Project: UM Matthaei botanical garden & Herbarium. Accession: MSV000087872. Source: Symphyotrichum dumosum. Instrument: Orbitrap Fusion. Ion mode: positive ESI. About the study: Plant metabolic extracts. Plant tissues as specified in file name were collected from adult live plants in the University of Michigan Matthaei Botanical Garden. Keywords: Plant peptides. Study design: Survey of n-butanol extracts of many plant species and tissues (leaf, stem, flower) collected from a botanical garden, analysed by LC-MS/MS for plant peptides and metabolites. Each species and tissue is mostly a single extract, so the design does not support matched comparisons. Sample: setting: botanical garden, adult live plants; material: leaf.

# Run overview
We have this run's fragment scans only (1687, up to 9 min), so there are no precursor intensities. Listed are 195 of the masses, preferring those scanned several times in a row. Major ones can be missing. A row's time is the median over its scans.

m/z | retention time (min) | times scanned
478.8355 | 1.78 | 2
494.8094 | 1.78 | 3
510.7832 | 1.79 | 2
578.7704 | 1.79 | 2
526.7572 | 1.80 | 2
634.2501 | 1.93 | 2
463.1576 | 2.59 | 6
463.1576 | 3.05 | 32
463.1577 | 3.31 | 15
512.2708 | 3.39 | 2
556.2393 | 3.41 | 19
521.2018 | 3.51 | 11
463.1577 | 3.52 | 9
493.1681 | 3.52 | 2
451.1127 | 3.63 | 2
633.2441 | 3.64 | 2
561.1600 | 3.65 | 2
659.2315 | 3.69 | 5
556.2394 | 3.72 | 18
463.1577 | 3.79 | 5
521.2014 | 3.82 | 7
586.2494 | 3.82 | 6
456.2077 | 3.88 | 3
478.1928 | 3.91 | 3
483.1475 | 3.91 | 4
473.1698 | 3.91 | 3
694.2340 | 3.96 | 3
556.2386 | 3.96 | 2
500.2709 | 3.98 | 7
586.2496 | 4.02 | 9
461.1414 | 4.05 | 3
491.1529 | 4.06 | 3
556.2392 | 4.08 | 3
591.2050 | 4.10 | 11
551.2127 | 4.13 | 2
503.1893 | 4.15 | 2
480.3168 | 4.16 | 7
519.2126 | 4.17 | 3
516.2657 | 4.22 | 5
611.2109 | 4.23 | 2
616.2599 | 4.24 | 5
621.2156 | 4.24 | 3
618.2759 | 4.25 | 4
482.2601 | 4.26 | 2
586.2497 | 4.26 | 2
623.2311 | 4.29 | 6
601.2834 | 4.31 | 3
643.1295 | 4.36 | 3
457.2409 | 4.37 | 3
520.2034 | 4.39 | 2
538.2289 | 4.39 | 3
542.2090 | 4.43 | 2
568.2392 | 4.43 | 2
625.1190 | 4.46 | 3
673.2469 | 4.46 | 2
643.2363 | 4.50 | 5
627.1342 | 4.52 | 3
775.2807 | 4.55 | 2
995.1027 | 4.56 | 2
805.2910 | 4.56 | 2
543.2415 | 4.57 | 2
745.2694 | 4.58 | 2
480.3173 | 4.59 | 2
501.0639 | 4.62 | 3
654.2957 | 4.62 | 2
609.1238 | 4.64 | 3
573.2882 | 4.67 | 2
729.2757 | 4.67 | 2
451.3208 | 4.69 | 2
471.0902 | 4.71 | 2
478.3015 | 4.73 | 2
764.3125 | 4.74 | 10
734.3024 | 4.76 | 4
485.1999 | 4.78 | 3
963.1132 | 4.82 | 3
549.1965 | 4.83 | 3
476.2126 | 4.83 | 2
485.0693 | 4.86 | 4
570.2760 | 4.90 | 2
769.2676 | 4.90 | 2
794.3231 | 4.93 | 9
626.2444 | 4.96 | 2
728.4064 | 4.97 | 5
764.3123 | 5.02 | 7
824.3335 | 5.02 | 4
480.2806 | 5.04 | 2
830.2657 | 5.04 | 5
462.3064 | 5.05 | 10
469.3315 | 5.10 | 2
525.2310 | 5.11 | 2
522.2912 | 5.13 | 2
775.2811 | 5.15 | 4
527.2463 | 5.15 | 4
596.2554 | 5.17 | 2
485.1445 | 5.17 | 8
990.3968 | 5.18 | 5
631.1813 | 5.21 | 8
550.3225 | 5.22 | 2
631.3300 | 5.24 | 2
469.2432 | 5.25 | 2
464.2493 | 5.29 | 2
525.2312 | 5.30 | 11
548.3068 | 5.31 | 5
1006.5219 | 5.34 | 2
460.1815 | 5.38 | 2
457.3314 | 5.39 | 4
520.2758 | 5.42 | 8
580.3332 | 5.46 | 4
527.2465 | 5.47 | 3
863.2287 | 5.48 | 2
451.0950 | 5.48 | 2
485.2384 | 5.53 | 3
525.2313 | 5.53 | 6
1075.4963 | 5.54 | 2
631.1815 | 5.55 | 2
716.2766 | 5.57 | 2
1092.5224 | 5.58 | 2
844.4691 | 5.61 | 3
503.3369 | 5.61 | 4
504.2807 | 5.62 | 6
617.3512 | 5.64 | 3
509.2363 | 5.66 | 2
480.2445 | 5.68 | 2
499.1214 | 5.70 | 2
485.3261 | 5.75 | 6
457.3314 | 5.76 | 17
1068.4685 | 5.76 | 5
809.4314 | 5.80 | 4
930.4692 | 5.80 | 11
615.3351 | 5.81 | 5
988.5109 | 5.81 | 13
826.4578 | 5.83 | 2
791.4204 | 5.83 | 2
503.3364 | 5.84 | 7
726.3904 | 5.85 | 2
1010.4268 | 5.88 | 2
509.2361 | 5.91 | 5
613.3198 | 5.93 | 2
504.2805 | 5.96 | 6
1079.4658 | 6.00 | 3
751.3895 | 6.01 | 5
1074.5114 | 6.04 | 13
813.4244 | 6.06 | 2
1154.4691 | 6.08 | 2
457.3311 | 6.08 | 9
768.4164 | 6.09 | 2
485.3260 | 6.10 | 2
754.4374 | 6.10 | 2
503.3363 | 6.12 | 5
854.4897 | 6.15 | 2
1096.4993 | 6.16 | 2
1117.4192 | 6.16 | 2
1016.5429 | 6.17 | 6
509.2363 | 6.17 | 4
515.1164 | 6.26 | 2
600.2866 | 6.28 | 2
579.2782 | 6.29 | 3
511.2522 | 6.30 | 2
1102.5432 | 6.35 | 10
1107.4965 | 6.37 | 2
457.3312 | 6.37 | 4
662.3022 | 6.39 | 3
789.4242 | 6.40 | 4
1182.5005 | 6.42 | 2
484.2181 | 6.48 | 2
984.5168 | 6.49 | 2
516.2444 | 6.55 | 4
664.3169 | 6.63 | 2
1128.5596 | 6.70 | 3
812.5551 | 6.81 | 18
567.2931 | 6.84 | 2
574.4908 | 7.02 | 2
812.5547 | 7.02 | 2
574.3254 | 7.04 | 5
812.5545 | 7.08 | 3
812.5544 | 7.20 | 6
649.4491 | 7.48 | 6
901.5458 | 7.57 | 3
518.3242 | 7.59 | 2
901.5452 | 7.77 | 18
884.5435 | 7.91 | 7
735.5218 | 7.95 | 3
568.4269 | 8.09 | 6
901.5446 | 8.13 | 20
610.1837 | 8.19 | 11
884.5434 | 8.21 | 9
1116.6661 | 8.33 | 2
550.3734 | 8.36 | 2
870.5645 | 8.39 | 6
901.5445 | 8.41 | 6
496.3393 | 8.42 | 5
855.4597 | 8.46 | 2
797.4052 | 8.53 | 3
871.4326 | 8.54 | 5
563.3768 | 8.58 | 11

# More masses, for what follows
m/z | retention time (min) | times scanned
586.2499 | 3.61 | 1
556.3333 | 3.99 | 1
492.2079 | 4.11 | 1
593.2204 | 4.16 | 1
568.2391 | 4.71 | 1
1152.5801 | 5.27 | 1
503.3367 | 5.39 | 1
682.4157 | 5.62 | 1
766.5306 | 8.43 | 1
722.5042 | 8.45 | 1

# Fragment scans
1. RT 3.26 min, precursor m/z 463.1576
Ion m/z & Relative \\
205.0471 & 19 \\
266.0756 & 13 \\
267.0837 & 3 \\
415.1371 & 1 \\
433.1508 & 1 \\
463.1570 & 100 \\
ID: Tentatively COc1cc(C(O)C(CO)Oc2c(OC)cc(C(O)C(O)CO)cc2OC)ccc1O (C21H28O10, [M+Na]+). Confidence 0.61.
Candidates for C21H28O10 [M+Na]+, with the chance of each:
- COc1cc(C(O)C(CO)Oc2c(OC)cc(C(O)C(O)CO)cc2OC)ccc1O: 0.61
- other: 0.39
Peak formulas, by exact mass:
- 205.0471 C9H10NaO4+
- 266.0756 C11H15NaO6+•
- 267.0837 C11H16NaO6+
- 415.1371 C20H24NaO8+
- 463.1570 precursor

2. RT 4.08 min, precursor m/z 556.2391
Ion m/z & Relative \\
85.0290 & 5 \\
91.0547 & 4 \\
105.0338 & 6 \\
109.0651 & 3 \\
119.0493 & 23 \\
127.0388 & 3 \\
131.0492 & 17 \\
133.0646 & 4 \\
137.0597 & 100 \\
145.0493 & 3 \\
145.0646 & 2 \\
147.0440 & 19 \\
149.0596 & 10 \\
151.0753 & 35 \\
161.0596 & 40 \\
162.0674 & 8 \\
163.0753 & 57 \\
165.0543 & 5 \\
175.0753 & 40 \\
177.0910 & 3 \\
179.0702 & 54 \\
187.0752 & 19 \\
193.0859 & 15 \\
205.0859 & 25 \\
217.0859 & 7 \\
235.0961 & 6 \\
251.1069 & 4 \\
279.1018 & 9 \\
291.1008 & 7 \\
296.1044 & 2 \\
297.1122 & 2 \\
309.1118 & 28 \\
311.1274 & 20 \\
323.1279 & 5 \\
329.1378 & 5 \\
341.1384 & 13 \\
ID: [M+NH4]+ of C26H34O12; a weak lead is COc1cc(C(OC2OC(CO)C(O)C(O)C2O)C(CO)Oc2ccc(C=CCO)cc2OC)ccc1O or something close to it. Confidence 0.53.
Peak formulas, by exact mass:
- 85.0290 C4H5O2+
- 105.0338 C7H5O+
- 119.0493 C8H7O+
- 131.0492 C9H7O+
- 137.0597 C8H9O2+
- 147.0440 C9H7O2+
- 149.0596 C9H9O2+
- 151.0753 C9H11O2+
- 161.0596 C10H9O2+
- 163.0753 C10H11O2+
- 165.0543 C9H9O3+
- 175.0753 C11H11O2+
- 179.0702 C10H11O3+
- 187.0752 C12H11O2+
- 193.0859 C11H13O3+
- 205.0859 C12H13O3+
- 217.0859 C13H13O3+
- 235.0961 C13H15O4+
- 279.1018 C18H15O3+
- 291.1008 C19H15O3+
- 329.1378 C19H21O5+

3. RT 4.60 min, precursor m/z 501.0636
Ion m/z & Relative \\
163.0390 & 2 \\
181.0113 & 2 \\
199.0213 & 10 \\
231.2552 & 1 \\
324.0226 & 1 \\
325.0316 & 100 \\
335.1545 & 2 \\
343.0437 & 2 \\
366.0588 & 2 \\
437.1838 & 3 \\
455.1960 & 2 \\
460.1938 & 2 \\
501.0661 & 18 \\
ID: [M+Na]+ of C21H18O13; probably Quercetin-3-O-glucuronide, O=C(O)C1OC(Oc2c(-c3ccc(O)c(O)c3)oc3cc(O)cc(O)c3c2=O)C(O)C(O)C1O or a near isomer. Confidence 0.83.
Peak formulas, by exact mass:
- 199.0213 C6H8NaO6+
- 325.0316 C15H10NaO7+
- 501.0661 precursor

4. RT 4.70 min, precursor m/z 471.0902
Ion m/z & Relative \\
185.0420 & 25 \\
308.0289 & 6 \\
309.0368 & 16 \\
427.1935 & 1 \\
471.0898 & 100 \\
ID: [M+Na]+ of C21H20O11; probably Kaempferol-3-O-glucoside, O=c1c(OC2OC(CO)C(O)C(O)C2O)c(-c2ccc(O)cc2)oc2cc(O)cc(O)c12 or a near isomer. Confidence 0.82.
Peak formulas, by exact mass:
- 185.0420 C6H10NaO5+
- 308.0289 C15H9NaO6+•
- 309.0368 C15H10NaO6+
- 471.0898 precursor

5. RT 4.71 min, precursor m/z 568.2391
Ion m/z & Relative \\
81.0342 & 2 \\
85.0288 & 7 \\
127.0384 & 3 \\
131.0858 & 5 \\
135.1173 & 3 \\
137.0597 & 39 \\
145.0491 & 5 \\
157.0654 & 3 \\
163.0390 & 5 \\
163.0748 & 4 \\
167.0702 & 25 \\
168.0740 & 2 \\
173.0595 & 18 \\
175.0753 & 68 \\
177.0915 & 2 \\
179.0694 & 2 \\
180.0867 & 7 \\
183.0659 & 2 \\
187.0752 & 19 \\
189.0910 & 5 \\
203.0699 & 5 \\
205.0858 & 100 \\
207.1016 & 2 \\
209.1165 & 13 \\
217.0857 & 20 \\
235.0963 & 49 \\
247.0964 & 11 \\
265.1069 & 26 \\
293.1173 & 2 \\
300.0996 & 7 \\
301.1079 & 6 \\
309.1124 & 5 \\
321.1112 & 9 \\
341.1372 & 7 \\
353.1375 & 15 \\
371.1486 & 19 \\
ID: [M+NH4]+ of C27H34O12; a weak lead is Isoeucommin A, COc1cc(C2OCC3C(c4cc(OC)c(O)c(OC)c4)OCC23)ccc1OC1OC(CO)C(O)C(O)C1O or something close to it. Confidence 0.52.
Candidates for C27H34O12 [M+NH4]+, with the chance of each:
- Isoeucommin A, COc1cc(C2OCC3C(c4cc(OC)c(O)c(OC)c4)OCC23)ccc1OC1OC(CO)C(O)C(O)C1O: 0.26
- Eucommin A, COc1cc(C2OCC3C(c4cc(OC)c(OC5OC(CO)C(O)C(O)C5O)c(OC)c4)OCC23)ccc1O: 0.11
- other: 0.63
Peak formulas, by exact mass:
- 85.0288 C4H5O2+
- 131.0858 C10H11+
- 137.0597 C8H9O2+
- 145.0491 C6H9O4+
- 163.0390 C9H7O3+
- 167.0702 C9H11O3+
- 173.0595 C11H9O2+
- 175.0753 C11H11O2+
- 180.0867 C6H14NO5+
- 187.0752 C12H11O2+
- 189.0910 C12H13O2+
- 203.0699 C12H11O3+
- 205.0858 C12H13O3+
- 209.1165 C12H17O3+
- 217.0857 C13H13O3+
- 235.0963 C13H15O4+
- 247.0964 C14H15O4+
- 265.1069 C14H17O5+
- 301.1079 C17H17O5+
- 309.1124 C19H17O4+
- 341.1372 C20H21O5+
- 371.1486 C21H23O6+

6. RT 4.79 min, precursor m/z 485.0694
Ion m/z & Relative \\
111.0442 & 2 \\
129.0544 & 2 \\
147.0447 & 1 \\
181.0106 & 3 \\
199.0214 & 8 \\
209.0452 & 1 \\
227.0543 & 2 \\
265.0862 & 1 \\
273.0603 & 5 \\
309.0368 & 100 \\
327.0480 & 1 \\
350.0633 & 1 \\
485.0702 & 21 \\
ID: [M+Na]+ of C21H18O12; a weak lead is Kaempferol 3-glucuronide, O=C(O)C1OC(Oc2c(-c3ccc(O)cc3)oc3cc(O)cc(O)c3c2=O)C(O)C(O)C1O or something close to it. Confidence 0.61. Likely class: Flavonoids.
Peak formulas, by exact mass:
- 199.0214 C6H8NaO6+
- 273.0603 C11H13O8+
- 309.0368 C15H10NaO6+
- 485.0702 precursor

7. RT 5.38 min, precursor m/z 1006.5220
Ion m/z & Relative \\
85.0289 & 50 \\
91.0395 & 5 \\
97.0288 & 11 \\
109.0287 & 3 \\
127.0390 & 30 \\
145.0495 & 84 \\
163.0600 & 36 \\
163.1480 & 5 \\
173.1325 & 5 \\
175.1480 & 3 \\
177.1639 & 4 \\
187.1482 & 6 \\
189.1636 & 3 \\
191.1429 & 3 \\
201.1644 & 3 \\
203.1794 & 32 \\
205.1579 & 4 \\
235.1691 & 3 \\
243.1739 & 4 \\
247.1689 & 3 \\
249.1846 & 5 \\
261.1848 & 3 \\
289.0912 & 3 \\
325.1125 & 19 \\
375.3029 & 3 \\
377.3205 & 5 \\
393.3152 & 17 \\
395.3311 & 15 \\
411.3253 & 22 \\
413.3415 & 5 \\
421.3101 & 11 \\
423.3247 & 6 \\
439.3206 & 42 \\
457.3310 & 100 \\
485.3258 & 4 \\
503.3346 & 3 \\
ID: [M+NH4]+ of C48H76O21; a weak lead is CC1(C)CCC2(C(=O)OC3OC(CO)C(O)C(O)C3O)CCC3(C)C(=CCC4C5(C)CC(O)C(OC6OC(COC7OC(CO)C(O)C(O)C7O)C(O)C(O)C6O)C(C)(C(=O)O)C5CCC43C)C2C1 or something close to it. Confidence 0.52.
Peak formulas, by exact mass:
- 85.0289 C4H5O2+
- 91.0395 C3H7O3+
- 97.0288 C5H5O2+
- 127.0390 C6H7O3+
- 145.0495 C6H9O4+
- 163.0600 C6H11O5+
- 163.1480 C12H19+
- 173.1325 C13H17+
- 177.1639 C13H21+
- 187.1482 C14H19+
- 203.1794 C15H23+
- 205.1579 C14H21O+
- 243.1739 C17H23O+
- 249.1846 C16H25O2+
- 325.1125 C12H21O10+
- 377.3205 C28H41+
- 393.3152 C28H41O+
- 395.3311 C28H43O+
- 411.3253 C28H43O2+
- 413.3415 C28H45O2+
- 421.3101 C29H41O2+
- 423.3247 C29H43O2+
- 439.3206 C29H43O3+
- 457.3310 C29H45O4+

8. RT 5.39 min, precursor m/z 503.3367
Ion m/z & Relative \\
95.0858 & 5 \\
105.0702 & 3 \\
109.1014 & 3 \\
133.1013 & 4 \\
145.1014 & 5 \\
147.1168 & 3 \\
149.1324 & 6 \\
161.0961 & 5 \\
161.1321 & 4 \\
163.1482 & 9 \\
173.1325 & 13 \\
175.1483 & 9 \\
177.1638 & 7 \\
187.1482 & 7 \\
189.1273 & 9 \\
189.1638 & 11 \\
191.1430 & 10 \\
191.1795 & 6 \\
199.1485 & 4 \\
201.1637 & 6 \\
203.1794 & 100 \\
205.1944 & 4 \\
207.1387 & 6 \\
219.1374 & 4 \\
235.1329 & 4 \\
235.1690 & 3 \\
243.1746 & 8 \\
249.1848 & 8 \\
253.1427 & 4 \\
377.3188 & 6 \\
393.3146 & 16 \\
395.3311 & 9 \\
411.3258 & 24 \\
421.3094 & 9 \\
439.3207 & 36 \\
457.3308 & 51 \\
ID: Tentatively Medicagenic acid, CC1(C)CCC2(C(=O)O)CCC3(C)C(=CCC4C5(C)CC(O)C(O)C(C)(C(=O)O)C5CCC43C)C2C1 (C30H46O6, [M+H]+). Confidence 0.61.
Candidates for C30H46O6 [M+H]+, with the chance of each:
- Medicagenic acid, CC1(C)CCC2(C(=O)O)CCC3(C)C(=CCC4C5(C)CC(O)C(O)C(C)(C(=O)O)C5CCC43C)C2C1: 0.61
- other: 0.39
Peak formulas, by exact mass:
- 95.0858 C7H11+
- 133.1013 C10H13+
- 145.1014 C11H13+
- 149.1324 C11H17+
- 161.0961 C11H13O+
- 163.1482 C12H19+
- 173.1325 C13H17+
- 175.1483 C13H19+
- 177.1638 C13H21+
- 187.1482 C14H19+
- 189.1273 C13H17O+
- 189.1638 C14H21+
- 191.1430 C13H19O+
- 191.1795 C14H23+
- 199.1485 C15H19+
- 201.1637 C15H21+
- 203.1794 C15H23+
- 205.1944 C15H25+
- 207.1387 C13H19O2+
- 235.1329 C14H19O3+
- 243.1746 C17H23O+
- 249.1848 C16H25O2+
- 377.3188 C28H41+
- 393.3146 C28H41O+
- 395.3311 C28H43O+
- 411.3258 C28H43O2+
- 421.3094 C29H41O2+
- 439.3207 C29H43O3+
- 457.3308 C29H45O4+

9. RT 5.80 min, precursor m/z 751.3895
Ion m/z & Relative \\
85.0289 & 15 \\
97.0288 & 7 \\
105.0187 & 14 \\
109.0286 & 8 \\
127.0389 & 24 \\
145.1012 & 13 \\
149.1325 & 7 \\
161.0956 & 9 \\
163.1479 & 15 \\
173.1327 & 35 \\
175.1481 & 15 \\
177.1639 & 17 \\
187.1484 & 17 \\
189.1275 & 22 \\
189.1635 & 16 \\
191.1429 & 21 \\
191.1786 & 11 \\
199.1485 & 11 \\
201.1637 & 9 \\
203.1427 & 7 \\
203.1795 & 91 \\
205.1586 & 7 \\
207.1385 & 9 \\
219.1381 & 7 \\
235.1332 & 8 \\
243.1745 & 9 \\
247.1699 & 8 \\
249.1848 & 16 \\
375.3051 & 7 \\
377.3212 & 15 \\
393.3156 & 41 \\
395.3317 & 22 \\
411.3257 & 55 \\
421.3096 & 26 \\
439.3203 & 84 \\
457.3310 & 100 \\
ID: CC1(C)CCC2(C(=O)O)CCC3(C)C(=CCC4C5(C)CC(O)C(O)C(C)(C(=O)OC6OC(COC(=O)CC(=O)O)C(O)C(O)C6O)C5CCC43C)C2C1 or a close isomer (C39H58O14, [M+H]+). Confidence 0.90.
Candidates for C39H58O14 [M+H]+, with the chance of each:
- CC1(C)CCC2(C(=O)O)CCC3(C)C(=CCC4C5(C)CC(O)C(O)C(C)(C(=O)OC6OC(COC(=O)CC(=O)O)C(O)C(O)C6O)C5CCC43C)C2C1: 0.42
- other: 0.58
Peak formulas, by exact mass:
- 85.0289 C4H5O2+
- 97.0288 C5H5O2+
- 105.0187 C3H5O4+
- 109.0286 C6H5O2+
- 127.0389 C6H7O3+
- 145.1012 C11H13+
- 149.1325 C11H17+
- 161.0956 C11H13O+
- 163.1479 C12H19+
- 173.1327 C13H17+
- 175.1481 C13H19+
- 177.1639 C13H21+
- 187.1484 C14H19+
- 189.1275 C13H17O+
- 189.1635 C14H21+
- 191.1429 C13H19O+
- 191.1786 C14H23+
- 199.1485 C15H19+
- 201.1637 C15H21+
- 203.1427 C14H19O+
- 203.1795 C15H23+
- 205.1586 C14H21O+
- 207.1385 C13H19O2+
- 219.1381 C14H19O2+
- 235.1332 C14H19O3+
- 243.1745 C17H23O+
- 247.1699 C16H23O2+
- 249.1848 C16H25O2+
- 375.3051 C28H39+
- 377.3212 C28H41+
- 393.3156 C28H41O+
- 395.3317 C28H43O+
- 411.3257 C28H43O2+
- 421.3096 C29H41O2+
- 439.3203 C29H43O3+
- 457.3310 C29H45O4+

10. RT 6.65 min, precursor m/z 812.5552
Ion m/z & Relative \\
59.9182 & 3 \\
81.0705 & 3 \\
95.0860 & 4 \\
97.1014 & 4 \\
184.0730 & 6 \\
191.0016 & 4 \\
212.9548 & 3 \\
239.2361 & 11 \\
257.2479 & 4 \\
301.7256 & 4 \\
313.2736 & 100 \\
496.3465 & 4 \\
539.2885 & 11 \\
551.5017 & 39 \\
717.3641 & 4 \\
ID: Lipid: SQDG 16:0_16:0 (C41H78O12S, [M+NH4]+).
Peak formulas, by exact mass:
- 97.1014 C7H13+
- 191.0016 C6H7O5S+
- 239.2361 C16H31O+
- 257.2479 C16H33O2+
- 313.2736 C19H37O3+
- 539.2885 C25H47O10S+
- 551.5017 C35H67O4+

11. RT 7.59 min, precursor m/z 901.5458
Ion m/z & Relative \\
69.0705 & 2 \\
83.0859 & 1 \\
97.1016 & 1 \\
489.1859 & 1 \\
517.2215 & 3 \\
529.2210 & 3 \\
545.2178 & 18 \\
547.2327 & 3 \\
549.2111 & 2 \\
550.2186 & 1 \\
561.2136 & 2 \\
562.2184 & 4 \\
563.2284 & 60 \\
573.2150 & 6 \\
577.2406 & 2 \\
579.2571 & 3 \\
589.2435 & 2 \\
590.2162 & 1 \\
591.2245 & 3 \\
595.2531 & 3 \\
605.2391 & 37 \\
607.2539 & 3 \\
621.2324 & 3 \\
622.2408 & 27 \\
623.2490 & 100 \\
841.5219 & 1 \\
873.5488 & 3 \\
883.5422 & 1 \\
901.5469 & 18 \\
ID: [M+H]+ of C55H72N4O7; a weak lead is C=CC1=C(C)C2=NC1=CC1=NC(=C(CC)C1=CO)C=c1[nH]c3c(c1C)C(=O)C(O)(C(=O)OC)C=3C1=NC(=C2)C(C)C1CCC(=O)OCC=C(C)CCCC(C)CCCC(C)CCCC(C)C or something close to it. Confidence 0.50.
Peak formulas, by exact mass:
- 545.2178 C33H29N4O4+
- 563.2284 C33H31N4O5+
- 573.2150 C34H29N4O5+
- 605.2391 C35H33N4O6+
- 622.2408 C35H34N4O7+•
- 623.2490 C35H35N4O7+
- 901.5469 precursor

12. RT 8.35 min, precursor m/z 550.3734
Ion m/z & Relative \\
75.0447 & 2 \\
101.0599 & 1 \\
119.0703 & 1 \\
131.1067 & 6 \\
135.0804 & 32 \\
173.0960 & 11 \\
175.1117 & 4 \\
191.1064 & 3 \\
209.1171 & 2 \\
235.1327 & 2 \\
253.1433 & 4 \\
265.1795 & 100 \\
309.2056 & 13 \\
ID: Tentatively CCCCOCCOCC(O)COc1ccc(C(C)(C)c2ccc(OCC(O)COCCCC)cc2)cc1 (C31H48O7, [M+NH4]+). Confidence 0.65.
Candidates for C31H48O7 [M+NH4]+, with the chance of each:
- CCCCOCCOCC(O)COc1ccc(C(C)(C)c2ccc(OCC(O)COCCCC)cc2)cc1: 0.65
- CC(C)COCCOCC(O)COc1ccc(C(C)(C)c2ccc(OCC(O)COCC(C)C)cc2)cc1 (in silico): 0.03
- other: 0.32
Peak formulas, by exact mass:
- 131.1067 C7H15O2+
- 135.0804 C9H11O+
- 173.0960 C12H13O+
- 253.1433 C14H21O4+
- 265.1795 C16H25O3+
- 309.2056 C18H29O4+

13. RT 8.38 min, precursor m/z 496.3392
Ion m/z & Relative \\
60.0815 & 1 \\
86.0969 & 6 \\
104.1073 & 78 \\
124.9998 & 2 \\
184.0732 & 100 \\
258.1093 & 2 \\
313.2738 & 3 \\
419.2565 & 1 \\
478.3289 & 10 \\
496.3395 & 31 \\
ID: Lipid: LPC 16:0 (C24H50NO7P, [M+H]+). Branching and the place of the chain on the backbone are not determined.
Peak formulas, by exact mass:
- 86.0969 C5H12N+
- 104.1073 C5H14NO+
- 184.0732 C5H15NO4P+
- 478.3289 C24H49NO6P+
- 496.3395 precursor

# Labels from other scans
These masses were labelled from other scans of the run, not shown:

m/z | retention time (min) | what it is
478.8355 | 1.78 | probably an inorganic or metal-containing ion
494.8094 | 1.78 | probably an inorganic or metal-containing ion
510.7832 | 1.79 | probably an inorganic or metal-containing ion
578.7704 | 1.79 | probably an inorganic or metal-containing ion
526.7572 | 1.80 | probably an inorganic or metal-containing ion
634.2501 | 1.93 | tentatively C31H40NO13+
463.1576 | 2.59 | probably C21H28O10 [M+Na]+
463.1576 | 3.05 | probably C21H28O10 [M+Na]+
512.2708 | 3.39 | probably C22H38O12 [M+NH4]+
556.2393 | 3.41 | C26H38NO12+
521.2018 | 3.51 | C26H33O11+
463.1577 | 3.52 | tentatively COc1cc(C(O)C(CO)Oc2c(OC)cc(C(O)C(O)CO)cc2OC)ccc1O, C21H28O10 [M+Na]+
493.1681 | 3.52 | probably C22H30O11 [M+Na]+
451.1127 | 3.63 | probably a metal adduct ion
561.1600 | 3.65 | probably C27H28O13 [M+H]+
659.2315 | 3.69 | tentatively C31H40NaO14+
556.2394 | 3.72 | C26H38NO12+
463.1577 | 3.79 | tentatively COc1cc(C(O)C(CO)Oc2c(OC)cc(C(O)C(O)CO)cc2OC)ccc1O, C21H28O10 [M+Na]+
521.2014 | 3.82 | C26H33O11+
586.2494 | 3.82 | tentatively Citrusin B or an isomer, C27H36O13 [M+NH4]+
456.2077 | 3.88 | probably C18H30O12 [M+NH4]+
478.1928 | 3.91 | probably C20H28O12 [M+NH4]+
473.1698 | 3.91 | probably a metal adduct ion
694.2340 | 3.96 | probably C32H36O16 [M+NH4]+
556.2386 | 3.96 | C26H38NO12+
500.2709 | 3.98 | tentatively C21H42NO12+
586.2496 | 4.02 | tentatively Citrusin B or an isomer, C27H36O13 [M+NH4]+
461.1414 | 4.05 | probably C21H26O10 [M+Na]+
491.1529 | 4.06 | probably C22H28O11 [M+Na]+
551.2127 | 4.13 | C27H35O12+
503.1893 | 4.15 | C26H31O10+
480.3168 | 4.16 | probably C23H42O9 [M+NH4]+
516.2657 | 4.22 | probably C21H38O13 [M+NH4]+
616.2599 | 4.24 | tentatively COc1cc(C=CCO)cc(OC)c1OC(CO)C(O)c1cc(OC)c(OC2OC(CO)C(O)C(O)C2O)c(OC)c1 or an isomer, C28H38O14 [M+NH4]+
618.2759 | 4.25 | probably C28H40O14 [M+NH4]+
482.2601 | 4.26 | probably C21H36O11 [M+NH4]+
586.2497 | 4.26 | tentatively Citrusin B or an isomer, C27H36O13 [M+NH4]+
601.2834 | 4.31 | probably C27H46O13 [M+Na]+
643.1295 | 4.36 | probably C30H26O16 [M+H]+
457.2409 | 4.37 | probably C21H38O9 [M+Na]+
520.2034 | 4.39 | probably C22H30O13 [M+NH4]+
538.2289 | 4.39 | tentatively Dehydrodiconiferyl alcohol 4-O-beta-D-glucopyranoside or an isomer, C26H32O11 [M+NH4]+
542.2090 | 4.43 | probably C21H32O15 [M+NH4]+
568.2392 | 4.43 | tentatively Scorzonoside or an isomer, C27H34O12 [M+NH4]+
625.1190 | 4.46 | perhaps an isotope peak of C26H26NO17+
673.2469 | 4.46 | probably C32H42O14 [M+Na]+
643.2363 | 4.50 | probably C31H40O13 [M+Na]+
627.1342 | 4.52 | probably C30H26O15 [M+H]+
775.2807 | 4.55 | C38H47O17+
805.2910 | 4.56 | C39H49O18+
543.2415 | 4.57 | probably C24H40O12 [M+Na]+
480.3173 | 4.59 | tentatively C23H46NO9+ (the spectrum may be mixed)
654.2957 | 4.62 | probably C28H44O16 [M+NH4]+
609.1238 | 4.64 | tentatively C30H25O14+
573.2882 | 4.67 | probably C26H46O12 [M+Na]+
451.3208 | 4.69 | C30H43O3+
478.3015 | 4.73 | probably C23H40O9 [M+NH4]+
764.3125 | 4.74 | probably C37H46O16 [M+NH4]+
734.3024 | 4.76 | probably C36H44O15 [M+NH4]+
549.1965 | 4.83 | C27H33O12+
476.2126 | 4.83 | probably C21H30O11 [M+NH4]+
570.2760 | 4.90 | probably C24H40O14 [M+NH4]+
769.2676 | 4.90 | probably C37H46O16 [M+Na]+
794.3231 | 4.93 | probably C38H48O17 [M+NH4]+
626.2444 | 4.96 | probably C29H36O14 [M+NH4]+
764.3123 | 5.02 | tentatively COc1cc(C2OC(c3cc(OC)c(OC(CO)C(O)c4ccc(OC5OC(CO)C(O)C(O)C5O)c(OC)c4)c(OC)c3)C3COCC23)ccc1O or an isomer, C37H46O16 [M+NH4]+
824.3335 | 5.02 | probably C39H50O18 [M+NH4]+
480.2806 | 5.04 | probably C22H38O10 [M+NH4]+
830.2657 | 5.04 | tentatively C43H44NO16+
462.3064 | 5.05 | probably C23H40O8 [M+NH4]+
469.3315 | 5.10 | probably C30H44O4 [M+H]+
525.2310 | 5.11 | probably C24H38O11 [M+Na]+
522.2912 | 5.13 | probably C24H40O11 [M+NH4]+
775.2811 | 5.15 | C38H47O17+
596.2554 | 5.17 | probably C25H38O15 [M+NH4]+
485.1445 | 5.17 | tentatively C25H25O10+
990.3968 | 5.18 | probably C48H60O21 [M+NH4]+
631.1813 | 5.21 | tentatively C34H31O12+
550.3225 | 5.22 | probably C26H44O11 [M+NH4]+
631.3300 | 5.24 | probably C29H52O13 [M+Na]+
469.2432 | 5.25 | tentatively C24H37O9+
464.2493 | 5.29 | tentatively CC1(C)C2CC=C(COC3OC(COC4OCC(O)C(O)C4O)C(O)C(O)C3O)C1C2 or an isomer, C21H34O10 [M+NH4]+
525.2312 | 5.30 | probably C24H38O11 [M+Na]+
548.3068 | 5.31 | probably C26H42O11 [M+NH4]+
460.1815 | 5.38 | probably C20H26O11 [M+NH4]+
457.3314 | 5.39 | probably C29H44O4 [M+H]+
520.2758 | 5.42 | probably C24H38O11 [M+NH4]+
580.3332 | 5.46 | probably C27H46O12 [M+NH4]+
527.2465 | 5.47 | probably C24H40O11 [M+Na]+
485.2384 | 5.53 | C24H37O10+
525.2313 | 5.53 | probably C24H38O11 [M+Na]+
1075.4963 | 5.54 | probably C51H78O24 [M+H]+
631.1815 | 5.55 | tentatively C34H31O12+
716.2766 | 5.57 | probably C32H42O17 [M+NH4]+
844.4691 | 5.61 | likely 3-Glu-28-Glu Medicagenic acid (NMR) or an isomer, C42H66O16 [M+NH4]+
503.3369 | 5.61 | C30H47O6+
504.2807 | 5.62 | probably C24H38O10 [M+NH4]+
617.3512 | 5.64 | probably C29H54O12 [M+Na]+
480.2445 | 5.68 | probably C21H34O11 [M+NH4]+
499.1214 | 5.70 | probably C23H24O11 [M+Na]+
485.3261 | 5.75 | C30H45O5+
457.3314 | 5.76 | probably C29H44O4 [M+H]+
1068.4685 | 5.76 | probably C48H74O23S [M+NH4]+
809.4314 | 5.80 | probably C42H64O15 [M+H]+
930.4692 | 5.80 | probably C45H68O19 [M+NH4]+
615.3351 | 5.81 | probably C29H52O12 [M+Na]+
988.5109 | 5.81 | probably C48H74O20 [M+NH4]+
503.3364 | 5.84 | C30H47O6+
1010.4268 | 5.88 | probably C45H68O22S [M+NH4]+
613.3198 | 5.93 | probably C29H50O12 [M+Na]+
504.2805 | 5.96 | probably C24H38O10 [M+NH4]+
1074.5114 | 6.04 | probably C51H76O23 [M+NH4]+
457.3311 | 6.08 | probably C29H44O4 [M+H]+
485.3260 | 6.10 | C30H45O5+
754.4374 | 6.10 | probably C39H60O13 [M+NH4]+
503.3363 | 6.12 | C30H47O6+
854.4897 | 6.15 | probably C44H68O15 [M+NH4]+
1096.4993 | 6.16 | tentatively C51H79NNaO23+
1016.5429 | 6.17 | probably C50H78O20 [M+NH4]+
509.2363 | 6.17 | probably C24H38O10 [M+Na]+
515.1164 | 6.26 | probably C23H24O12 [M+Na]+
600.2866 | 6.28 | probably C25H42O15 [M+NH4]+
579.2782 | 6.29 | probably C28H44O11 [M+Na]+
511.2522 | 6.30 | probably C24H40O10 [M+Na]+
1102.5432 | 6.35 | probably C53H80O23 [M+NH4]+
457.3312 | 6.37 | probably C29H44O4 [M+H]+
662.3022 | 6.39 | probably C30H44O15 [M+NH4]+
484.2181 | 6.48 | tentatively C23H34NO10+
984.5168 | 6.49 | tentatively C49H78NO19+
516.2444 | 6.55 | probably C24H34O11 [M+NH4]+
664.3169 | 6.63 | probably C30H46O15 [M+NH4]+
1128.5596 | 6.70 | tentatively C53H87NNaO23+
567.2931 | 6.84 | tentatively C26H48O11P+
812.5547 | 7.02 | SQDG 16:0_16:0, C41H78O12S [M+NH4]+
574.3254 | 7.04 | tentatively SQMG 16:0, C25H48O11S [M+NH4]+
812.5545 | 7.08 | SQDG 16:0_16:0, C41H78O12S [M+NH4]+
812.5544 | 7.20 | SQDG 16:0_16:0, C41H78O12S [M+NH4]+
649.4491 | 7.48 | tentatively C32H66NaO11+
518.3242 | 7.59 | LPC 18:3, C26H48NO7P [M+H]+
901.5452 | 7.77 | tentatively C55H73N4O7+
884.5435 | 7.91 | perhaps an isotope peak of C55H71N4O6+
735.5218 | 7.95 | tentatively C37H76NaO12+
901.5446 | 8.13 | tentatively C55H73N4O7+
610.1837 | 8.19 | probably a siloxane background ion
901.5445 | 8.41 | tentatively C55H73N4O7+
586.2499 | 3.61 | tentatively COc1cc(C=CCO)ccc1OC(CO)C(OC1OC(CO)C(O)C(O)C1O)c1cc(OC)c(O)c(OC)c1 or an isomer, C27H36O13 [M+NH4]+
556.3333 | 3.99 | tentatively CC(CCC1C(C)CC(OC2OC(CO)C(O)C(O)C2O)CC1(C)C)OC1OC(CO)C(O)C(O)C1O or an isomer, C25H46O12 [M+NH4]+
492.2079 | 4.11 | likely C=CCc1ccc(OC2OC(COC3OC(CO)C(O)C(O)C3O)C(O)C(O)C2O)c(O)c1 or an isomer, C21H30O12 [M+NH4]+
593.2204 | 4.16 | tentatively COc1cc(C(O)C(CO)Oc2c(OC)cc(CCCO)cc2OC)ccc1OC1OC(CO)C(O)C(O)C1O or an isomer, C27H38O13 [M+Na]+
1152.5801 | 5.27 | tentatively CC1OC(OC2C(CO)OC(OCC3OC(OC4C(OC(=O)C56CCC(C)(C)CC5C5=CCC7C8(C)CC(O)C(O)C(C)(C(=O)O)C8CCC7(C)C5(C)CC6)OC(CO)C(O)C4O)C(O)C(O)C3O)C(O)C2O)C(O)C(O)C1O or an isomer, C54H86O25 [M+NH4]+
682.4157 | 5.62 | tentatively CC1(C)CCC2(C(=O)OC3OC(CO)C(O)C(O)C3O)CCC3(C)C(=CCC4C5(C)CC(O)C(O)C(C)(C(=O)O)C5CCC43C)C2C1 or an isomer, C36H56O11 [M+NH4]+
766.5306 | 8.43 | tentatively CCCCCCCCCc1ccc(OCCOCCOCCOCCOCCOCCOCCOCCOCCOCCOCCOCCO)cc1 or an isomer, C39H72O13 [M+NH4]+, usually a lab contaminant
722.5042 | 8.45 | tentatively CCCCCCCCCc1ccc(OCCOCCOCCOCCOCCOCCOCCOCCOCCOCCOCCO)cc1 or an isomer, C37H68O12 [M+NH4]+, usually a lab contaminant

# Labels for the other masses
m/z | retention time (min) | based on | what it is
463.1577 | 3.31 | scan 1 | tentatively COc1cc(C(O)C(CO)Oc2c(OC)cc(C(O)C(O)CO)cc2OC)ccc1O, C21H28O10 [M+Na]+
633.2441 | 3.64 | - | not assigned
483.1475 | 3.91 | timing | probably [M+Na]+ of the molecule that gives 478.1928 (C20H28O12)
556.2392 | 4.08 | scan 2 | tentatively COc1cc(C(OC2OC(CO)C(O)C(O)C2O)C(CO)Oc2ccc(C=CCO)cc2OC)ccc1O or an isomer, C26H34O12 [M+NH4]+
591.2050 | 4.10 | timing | probably [M+Na]+ of the molecule that gives 586.2496 (tentatively Citrusin B or an isomer)
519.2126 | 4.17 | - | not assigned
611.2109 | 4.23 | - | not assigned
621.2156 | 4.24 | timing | probably [M+Na]+ of the molecule that gives 616.2599 (C28H38O14)
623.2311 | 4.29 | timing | probably [M+Na]+ of the molecule that gives 618.2759 (C28H40O14)
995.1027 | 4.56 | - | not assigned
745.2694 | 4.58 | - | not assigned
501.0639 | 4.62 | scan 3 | likely Quercetin-3-O-glucuronide or an isomer, C21H18O13 [M+Na]+
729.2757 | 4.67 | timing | probably [M+H-H2O]+ of the molecule that gives 764.3125 (C37H46O16)
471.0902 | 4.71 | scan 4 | likely Kaempferol-3-O-glucoside or an isomer, C21H20O11 [M+Na]+
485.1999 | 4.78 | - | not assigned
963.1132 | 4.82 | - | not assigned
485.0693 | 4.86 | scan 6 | tentatively Kaempferol 3-glucuronide or an isomer, C21H18O12 [M+Na]+
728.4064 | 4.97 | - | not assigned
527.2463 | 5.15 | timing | probably [M+Na]+ of the molecule that gives 522.2912 (C24H40O11)
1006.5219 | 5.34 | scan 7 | tentatively CC1(C)CCC2(C(=O)OC3OC(CO)C(O)C(O)C3O)CCC3(C)C(=CCC4C5(C)CC(O)C(OC6OC(COC7OC(CO)C(O)C(O)C7O)C(O)C(O)C6O)C(C)(C(=O)O)C5CCC43C)C2C1 or an isomer, C48H76O21 [M+NH4]+
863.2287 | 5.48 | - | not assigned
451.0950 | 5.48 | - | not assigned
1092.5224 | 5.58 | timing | probably [M+NH4]+ of the molecule that gives 1075.4963 (C51H78O24)
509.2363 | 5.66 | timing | probably [M+Na]+ of the molecule that gives 504.2807 (C24H38O10)
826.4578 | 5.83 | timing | probably [M+NH4]+ of the molecule that gives 809.4314 (C42H64O15)
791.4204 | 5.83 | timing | probably [M+H-H2O]+ of the molecule that gives 809.4314 (C42H64O15)
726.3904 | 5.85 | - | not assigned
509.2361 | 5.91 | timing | probably [M+Na]+ of the molecule that gives 504.2805 (C24H38O10)
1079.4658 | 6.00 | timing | probably [M+Na]+ of the molecule that gives 1074.5114 (C51H76O23)
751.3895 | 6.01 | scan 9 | CC1(C)CCC2(C(=O)O)CCC3(C)C(=CCC4C5(C)CC(O)C(O)C(C)(C(=O)OC6OC(COC(=O)CC(=O)O)C(O)C(O)C6O)C5CCC43C)C2C1 or an isomer, C39H58O14 [M+H]+
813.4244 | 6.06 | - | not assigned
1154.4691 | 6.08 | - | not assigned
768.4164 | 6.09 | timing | probably [M+NH4]+ of the molecule that gives 751.3895 (C39H58O14)
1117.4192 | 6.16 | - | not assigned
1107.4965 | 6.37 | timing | probably [M+Na]+ of the molecule that gives 1102.5432 (C53H80O23)
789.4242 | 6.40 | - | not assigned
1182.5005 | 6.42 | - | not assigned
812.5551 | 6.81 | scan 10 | SQDG 16:0_16:0, C41H78O12S [M+NH4]+
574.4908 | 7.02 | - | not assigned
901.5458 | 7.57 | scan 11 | tentatively C=CC1=C(C)C2=NC1=CC1=NC(=C(CC)C1=CO)C=c1[nH]c3c(c1C)C(=O)C(O)(C(=O)OC)C=3C1=NC(=C2)C(C)C1CCC(=O)OCC=C(C)CCCC(C)CCCC(C)CCCC(C)C or an isomer, C55H72N4O7 [M+H]+
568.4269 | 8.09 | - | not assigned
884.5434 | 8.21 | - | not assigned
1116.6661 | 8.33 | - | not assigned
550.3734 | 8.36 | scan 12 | tentatively CCCCOCCOCC(O)COc1ccc(C(C)(C)c2ccc(OCC(O)COCCCC)cc2)cc1, C31H48O7 [M+NH4]+, usually a lab contaminant
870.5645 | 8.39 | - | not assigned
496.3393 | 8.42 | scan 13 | LPC 16:0, C24H50NO7P [M+H]+
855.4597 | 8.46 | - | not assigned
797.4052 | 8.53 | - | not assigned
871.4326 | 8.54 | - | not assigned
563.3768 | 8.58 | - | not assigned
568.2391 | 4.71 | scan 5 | tentatively Isoeucommin A or an isomer, C27H34O12 [M+NH4]+
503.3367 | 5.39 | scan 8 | tentatively Medicagenic acid, C30H46O6 [M+H]+

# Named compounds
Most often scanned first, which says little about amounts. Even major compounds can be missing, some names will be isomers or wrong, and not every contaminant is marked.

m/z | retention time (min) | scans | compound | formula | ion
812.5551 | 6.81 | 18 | SQDG 16:0_16:0 | C41H78O12S | [M+NH4]+
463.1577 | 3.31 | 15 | tentatively COc1cc(C(O)C(CO)Oc2c(OC)cc(C(O)C(O)CO)cc2OC)ccc1O | C21H28O10 | [M+Na]+
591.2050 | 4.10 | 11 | tentatively Citrusin B or an isomer | C27H36O13 | probably [M+Na]+
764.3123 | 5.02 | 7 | tentatively COc1cc(C2OC(c3cc(OC)c(OC(CO)C(O)c4ccc(OC5OC(CO)C(O)C(O)C5O)c(OC)c4)c(OC)c3)C3COCC23)ccc1O or an isomer | C37H46O16 | [M+NH4]+
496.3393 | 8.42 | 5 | LPC 16:0 | C24H50NO7P | [M+H]+
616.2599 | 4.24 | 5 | tentatively COc1cc(C=CCO)cc(OC)c1OC(CO)C(O)c1cc(OC)c(OC2OC(CO)C(O)C(O)C2O)c(OC)c1 or an isomer | C28H38O14 | [M+NH4]+
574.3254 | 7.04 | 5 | tentatively SQMG 16:0 | C25H48O11S | [M+NH4]+
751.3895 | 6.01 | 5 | CC1(C)CCC2(C(=O)O)CCC3(C)C(=CCC4C5(C)CC(O)C(O)C(C)(C(=O)OC6OC(COC(=O)CC(=O)O)C(O)C(O)C6O)C5CCC43C)C2C1 or an isomer | C39H58O14 | [M+H]+
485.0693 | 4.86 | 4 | tentatively Kaempferol 3-glucuronide or an isomer | C21H18O12 | [M+Na]+
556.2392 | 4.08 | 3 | tentatively COc1cc(C(OC2OC(CO)C(O)C(O)C2O)C(CO)Oc2ccc(C=CCO)cc2OC)ccc1O or an isomer | C26H34O12 | [M+NH4]+
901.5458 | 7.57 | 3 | tentatively C=CC1=C(C)C2=NC1=CC1=NC(=C(CC)C1=CO)C=c1[nH]c3c(c1C)C(=O)C(O)(C(=O)OC)C=3C1=NC(=C2)C(C)C1CCC(=O)OCC=C(C)CCCC(C)CCCC(C)CCCC(C)C or an isomer | C55H72N4O7 | [M+H]+
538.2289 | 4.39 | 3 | tentatively Dehydrodiconiferyl alcohol 4-O-beta-D-glucopyranoside or an isomer | C26H32O11 | [M+NH4]+
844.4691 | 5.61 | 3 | likely 3-Glu-28-Glu Medicagenic acid (NMR) or an isomer | C42H66O16 | [M+NH4]+
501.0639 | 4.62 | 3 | likely Quercetin-3-O-glucuronide or an isomer | C21H18O13 | [M+Na]+
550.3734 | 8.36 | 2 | tentatively CCCCOCCOCC(O)COc1ccc(C(C)(C)c2ccc(OCC(O)COCCCC)cc2)cc1, usually a lab contaminant | C31H48O7 | [M+NH4]+
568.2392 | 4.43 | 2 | tentatively Scorzonoside or an isomer | C27H34O12 | [M+NH4]+
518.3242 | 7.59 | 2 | LPC 18:3 | C26H48NO7P | [M+H]+
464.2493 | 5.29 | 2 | tentatively CC1(C)C2CC=C(COC3OC(COC4OCC(O)C(O)C4O)C(O)C(O)C3O)C1C2 or an isomer | C21H34O10 | [M+NH4]+
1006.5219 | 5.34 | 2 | tentatively CC1(C)CCC2(C(=O)OC3OC(CO)C(O)C(O)C3O)CCC3(C)C(=CCC4C5(C)CC(O)C(OC6OC(COC7OC(CO)C(O)C(O)C7O)C(O)C(O)C6O)C(C)(C(=O)O)C5CCC43C)C2C1 or an isomer | C48H76O21 | [M+NH4]+
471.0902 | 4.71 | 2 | likely Kaempferol-3-O-glucoside or an isomer | C21H20O11 | [M+Na]+
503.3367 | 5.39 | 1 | tentatively Medicagenic acid | C30H46O6 | [M+H]+
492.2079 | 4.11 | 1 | likely C=CCc1ccc(OC2OC(COC3OC(CO)C(O)C(O)C3O)C(O)C(O)C2O)c(O)c1 or an isomer | C21H30O12 | [M+NH4]+
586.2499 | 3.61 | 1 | tentatively COc1cc(C=CCO)ccc1OC(CO)C(OC1OC(CO)C(O)C(O)C1O)c1cc(OC)c(O)c(OC)c1 or an isomer | C27H36O13 | [M+NH4]+
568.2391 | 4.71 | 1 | tentatively Isoeucommin A or an isomer | C27H34O12 | [M+NH4]+
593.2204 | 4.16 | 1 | tentatively COc1cc(C(O)C(CO)Oc2c(OC)cc(CCCO)cc2OC)ccc1OC1OC(CO)C(O)C(O)C1O or an isomer | C27H38O13 | [M+Na]+
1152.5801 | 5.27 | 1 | tentatively CC1OC(OC2C(CO)OC(OCC3OC(OC4C(OC(=O)C56CCC(C)(C)CC5C5=CCC7C8(C)CC(O)C(O)C(C)(C(=O)O)C8CCC7(C)C5(C)CC6)OC(CO)C(O)C4O)C(O)C(O)C3O)C(O)C2O)C(O)C(O)C1O or an isomer | C54H86O25 | [M+NH4]+
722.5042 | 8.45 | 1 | tentatively CCCCCCCCCc1ccc(OCCOCCOCCOCCOCCOCCOCCOCCOCCOCCOCCO)cc1 or an isomer, usually a lab contaminant | C37H68O12 | [M+NH4]+
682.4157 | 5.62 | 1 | tentatively CC1(C)CCC2(C(=O)OC3OC(CO)C(O)C(O)C3O)CCC3(C)C(=CCC4C5(C)CC(O)C(O)C(C)(C(=O)O)C5CCC43C)C2C1 or an isomer | C36H56O11 | [M+NH4]+
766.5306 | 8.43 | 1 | tentatively CCCCCCCCCc1ccc(OCCOCCOCCOCCOCCOCCOCCOCCOCCOCCOCCOCCO)cc1 or an isomer, usually a lab contaminant | C39H72O13 | [M+NH4]+
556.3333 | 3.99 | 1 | tentatively CC(CCC1C(C)CC(OC2OC(CO)C(O)C(O)C2O)CC1(C)C)OC1OC(CO)C(O)C(O)C1O or an isomer | C25H46O12 | [M+NH4]+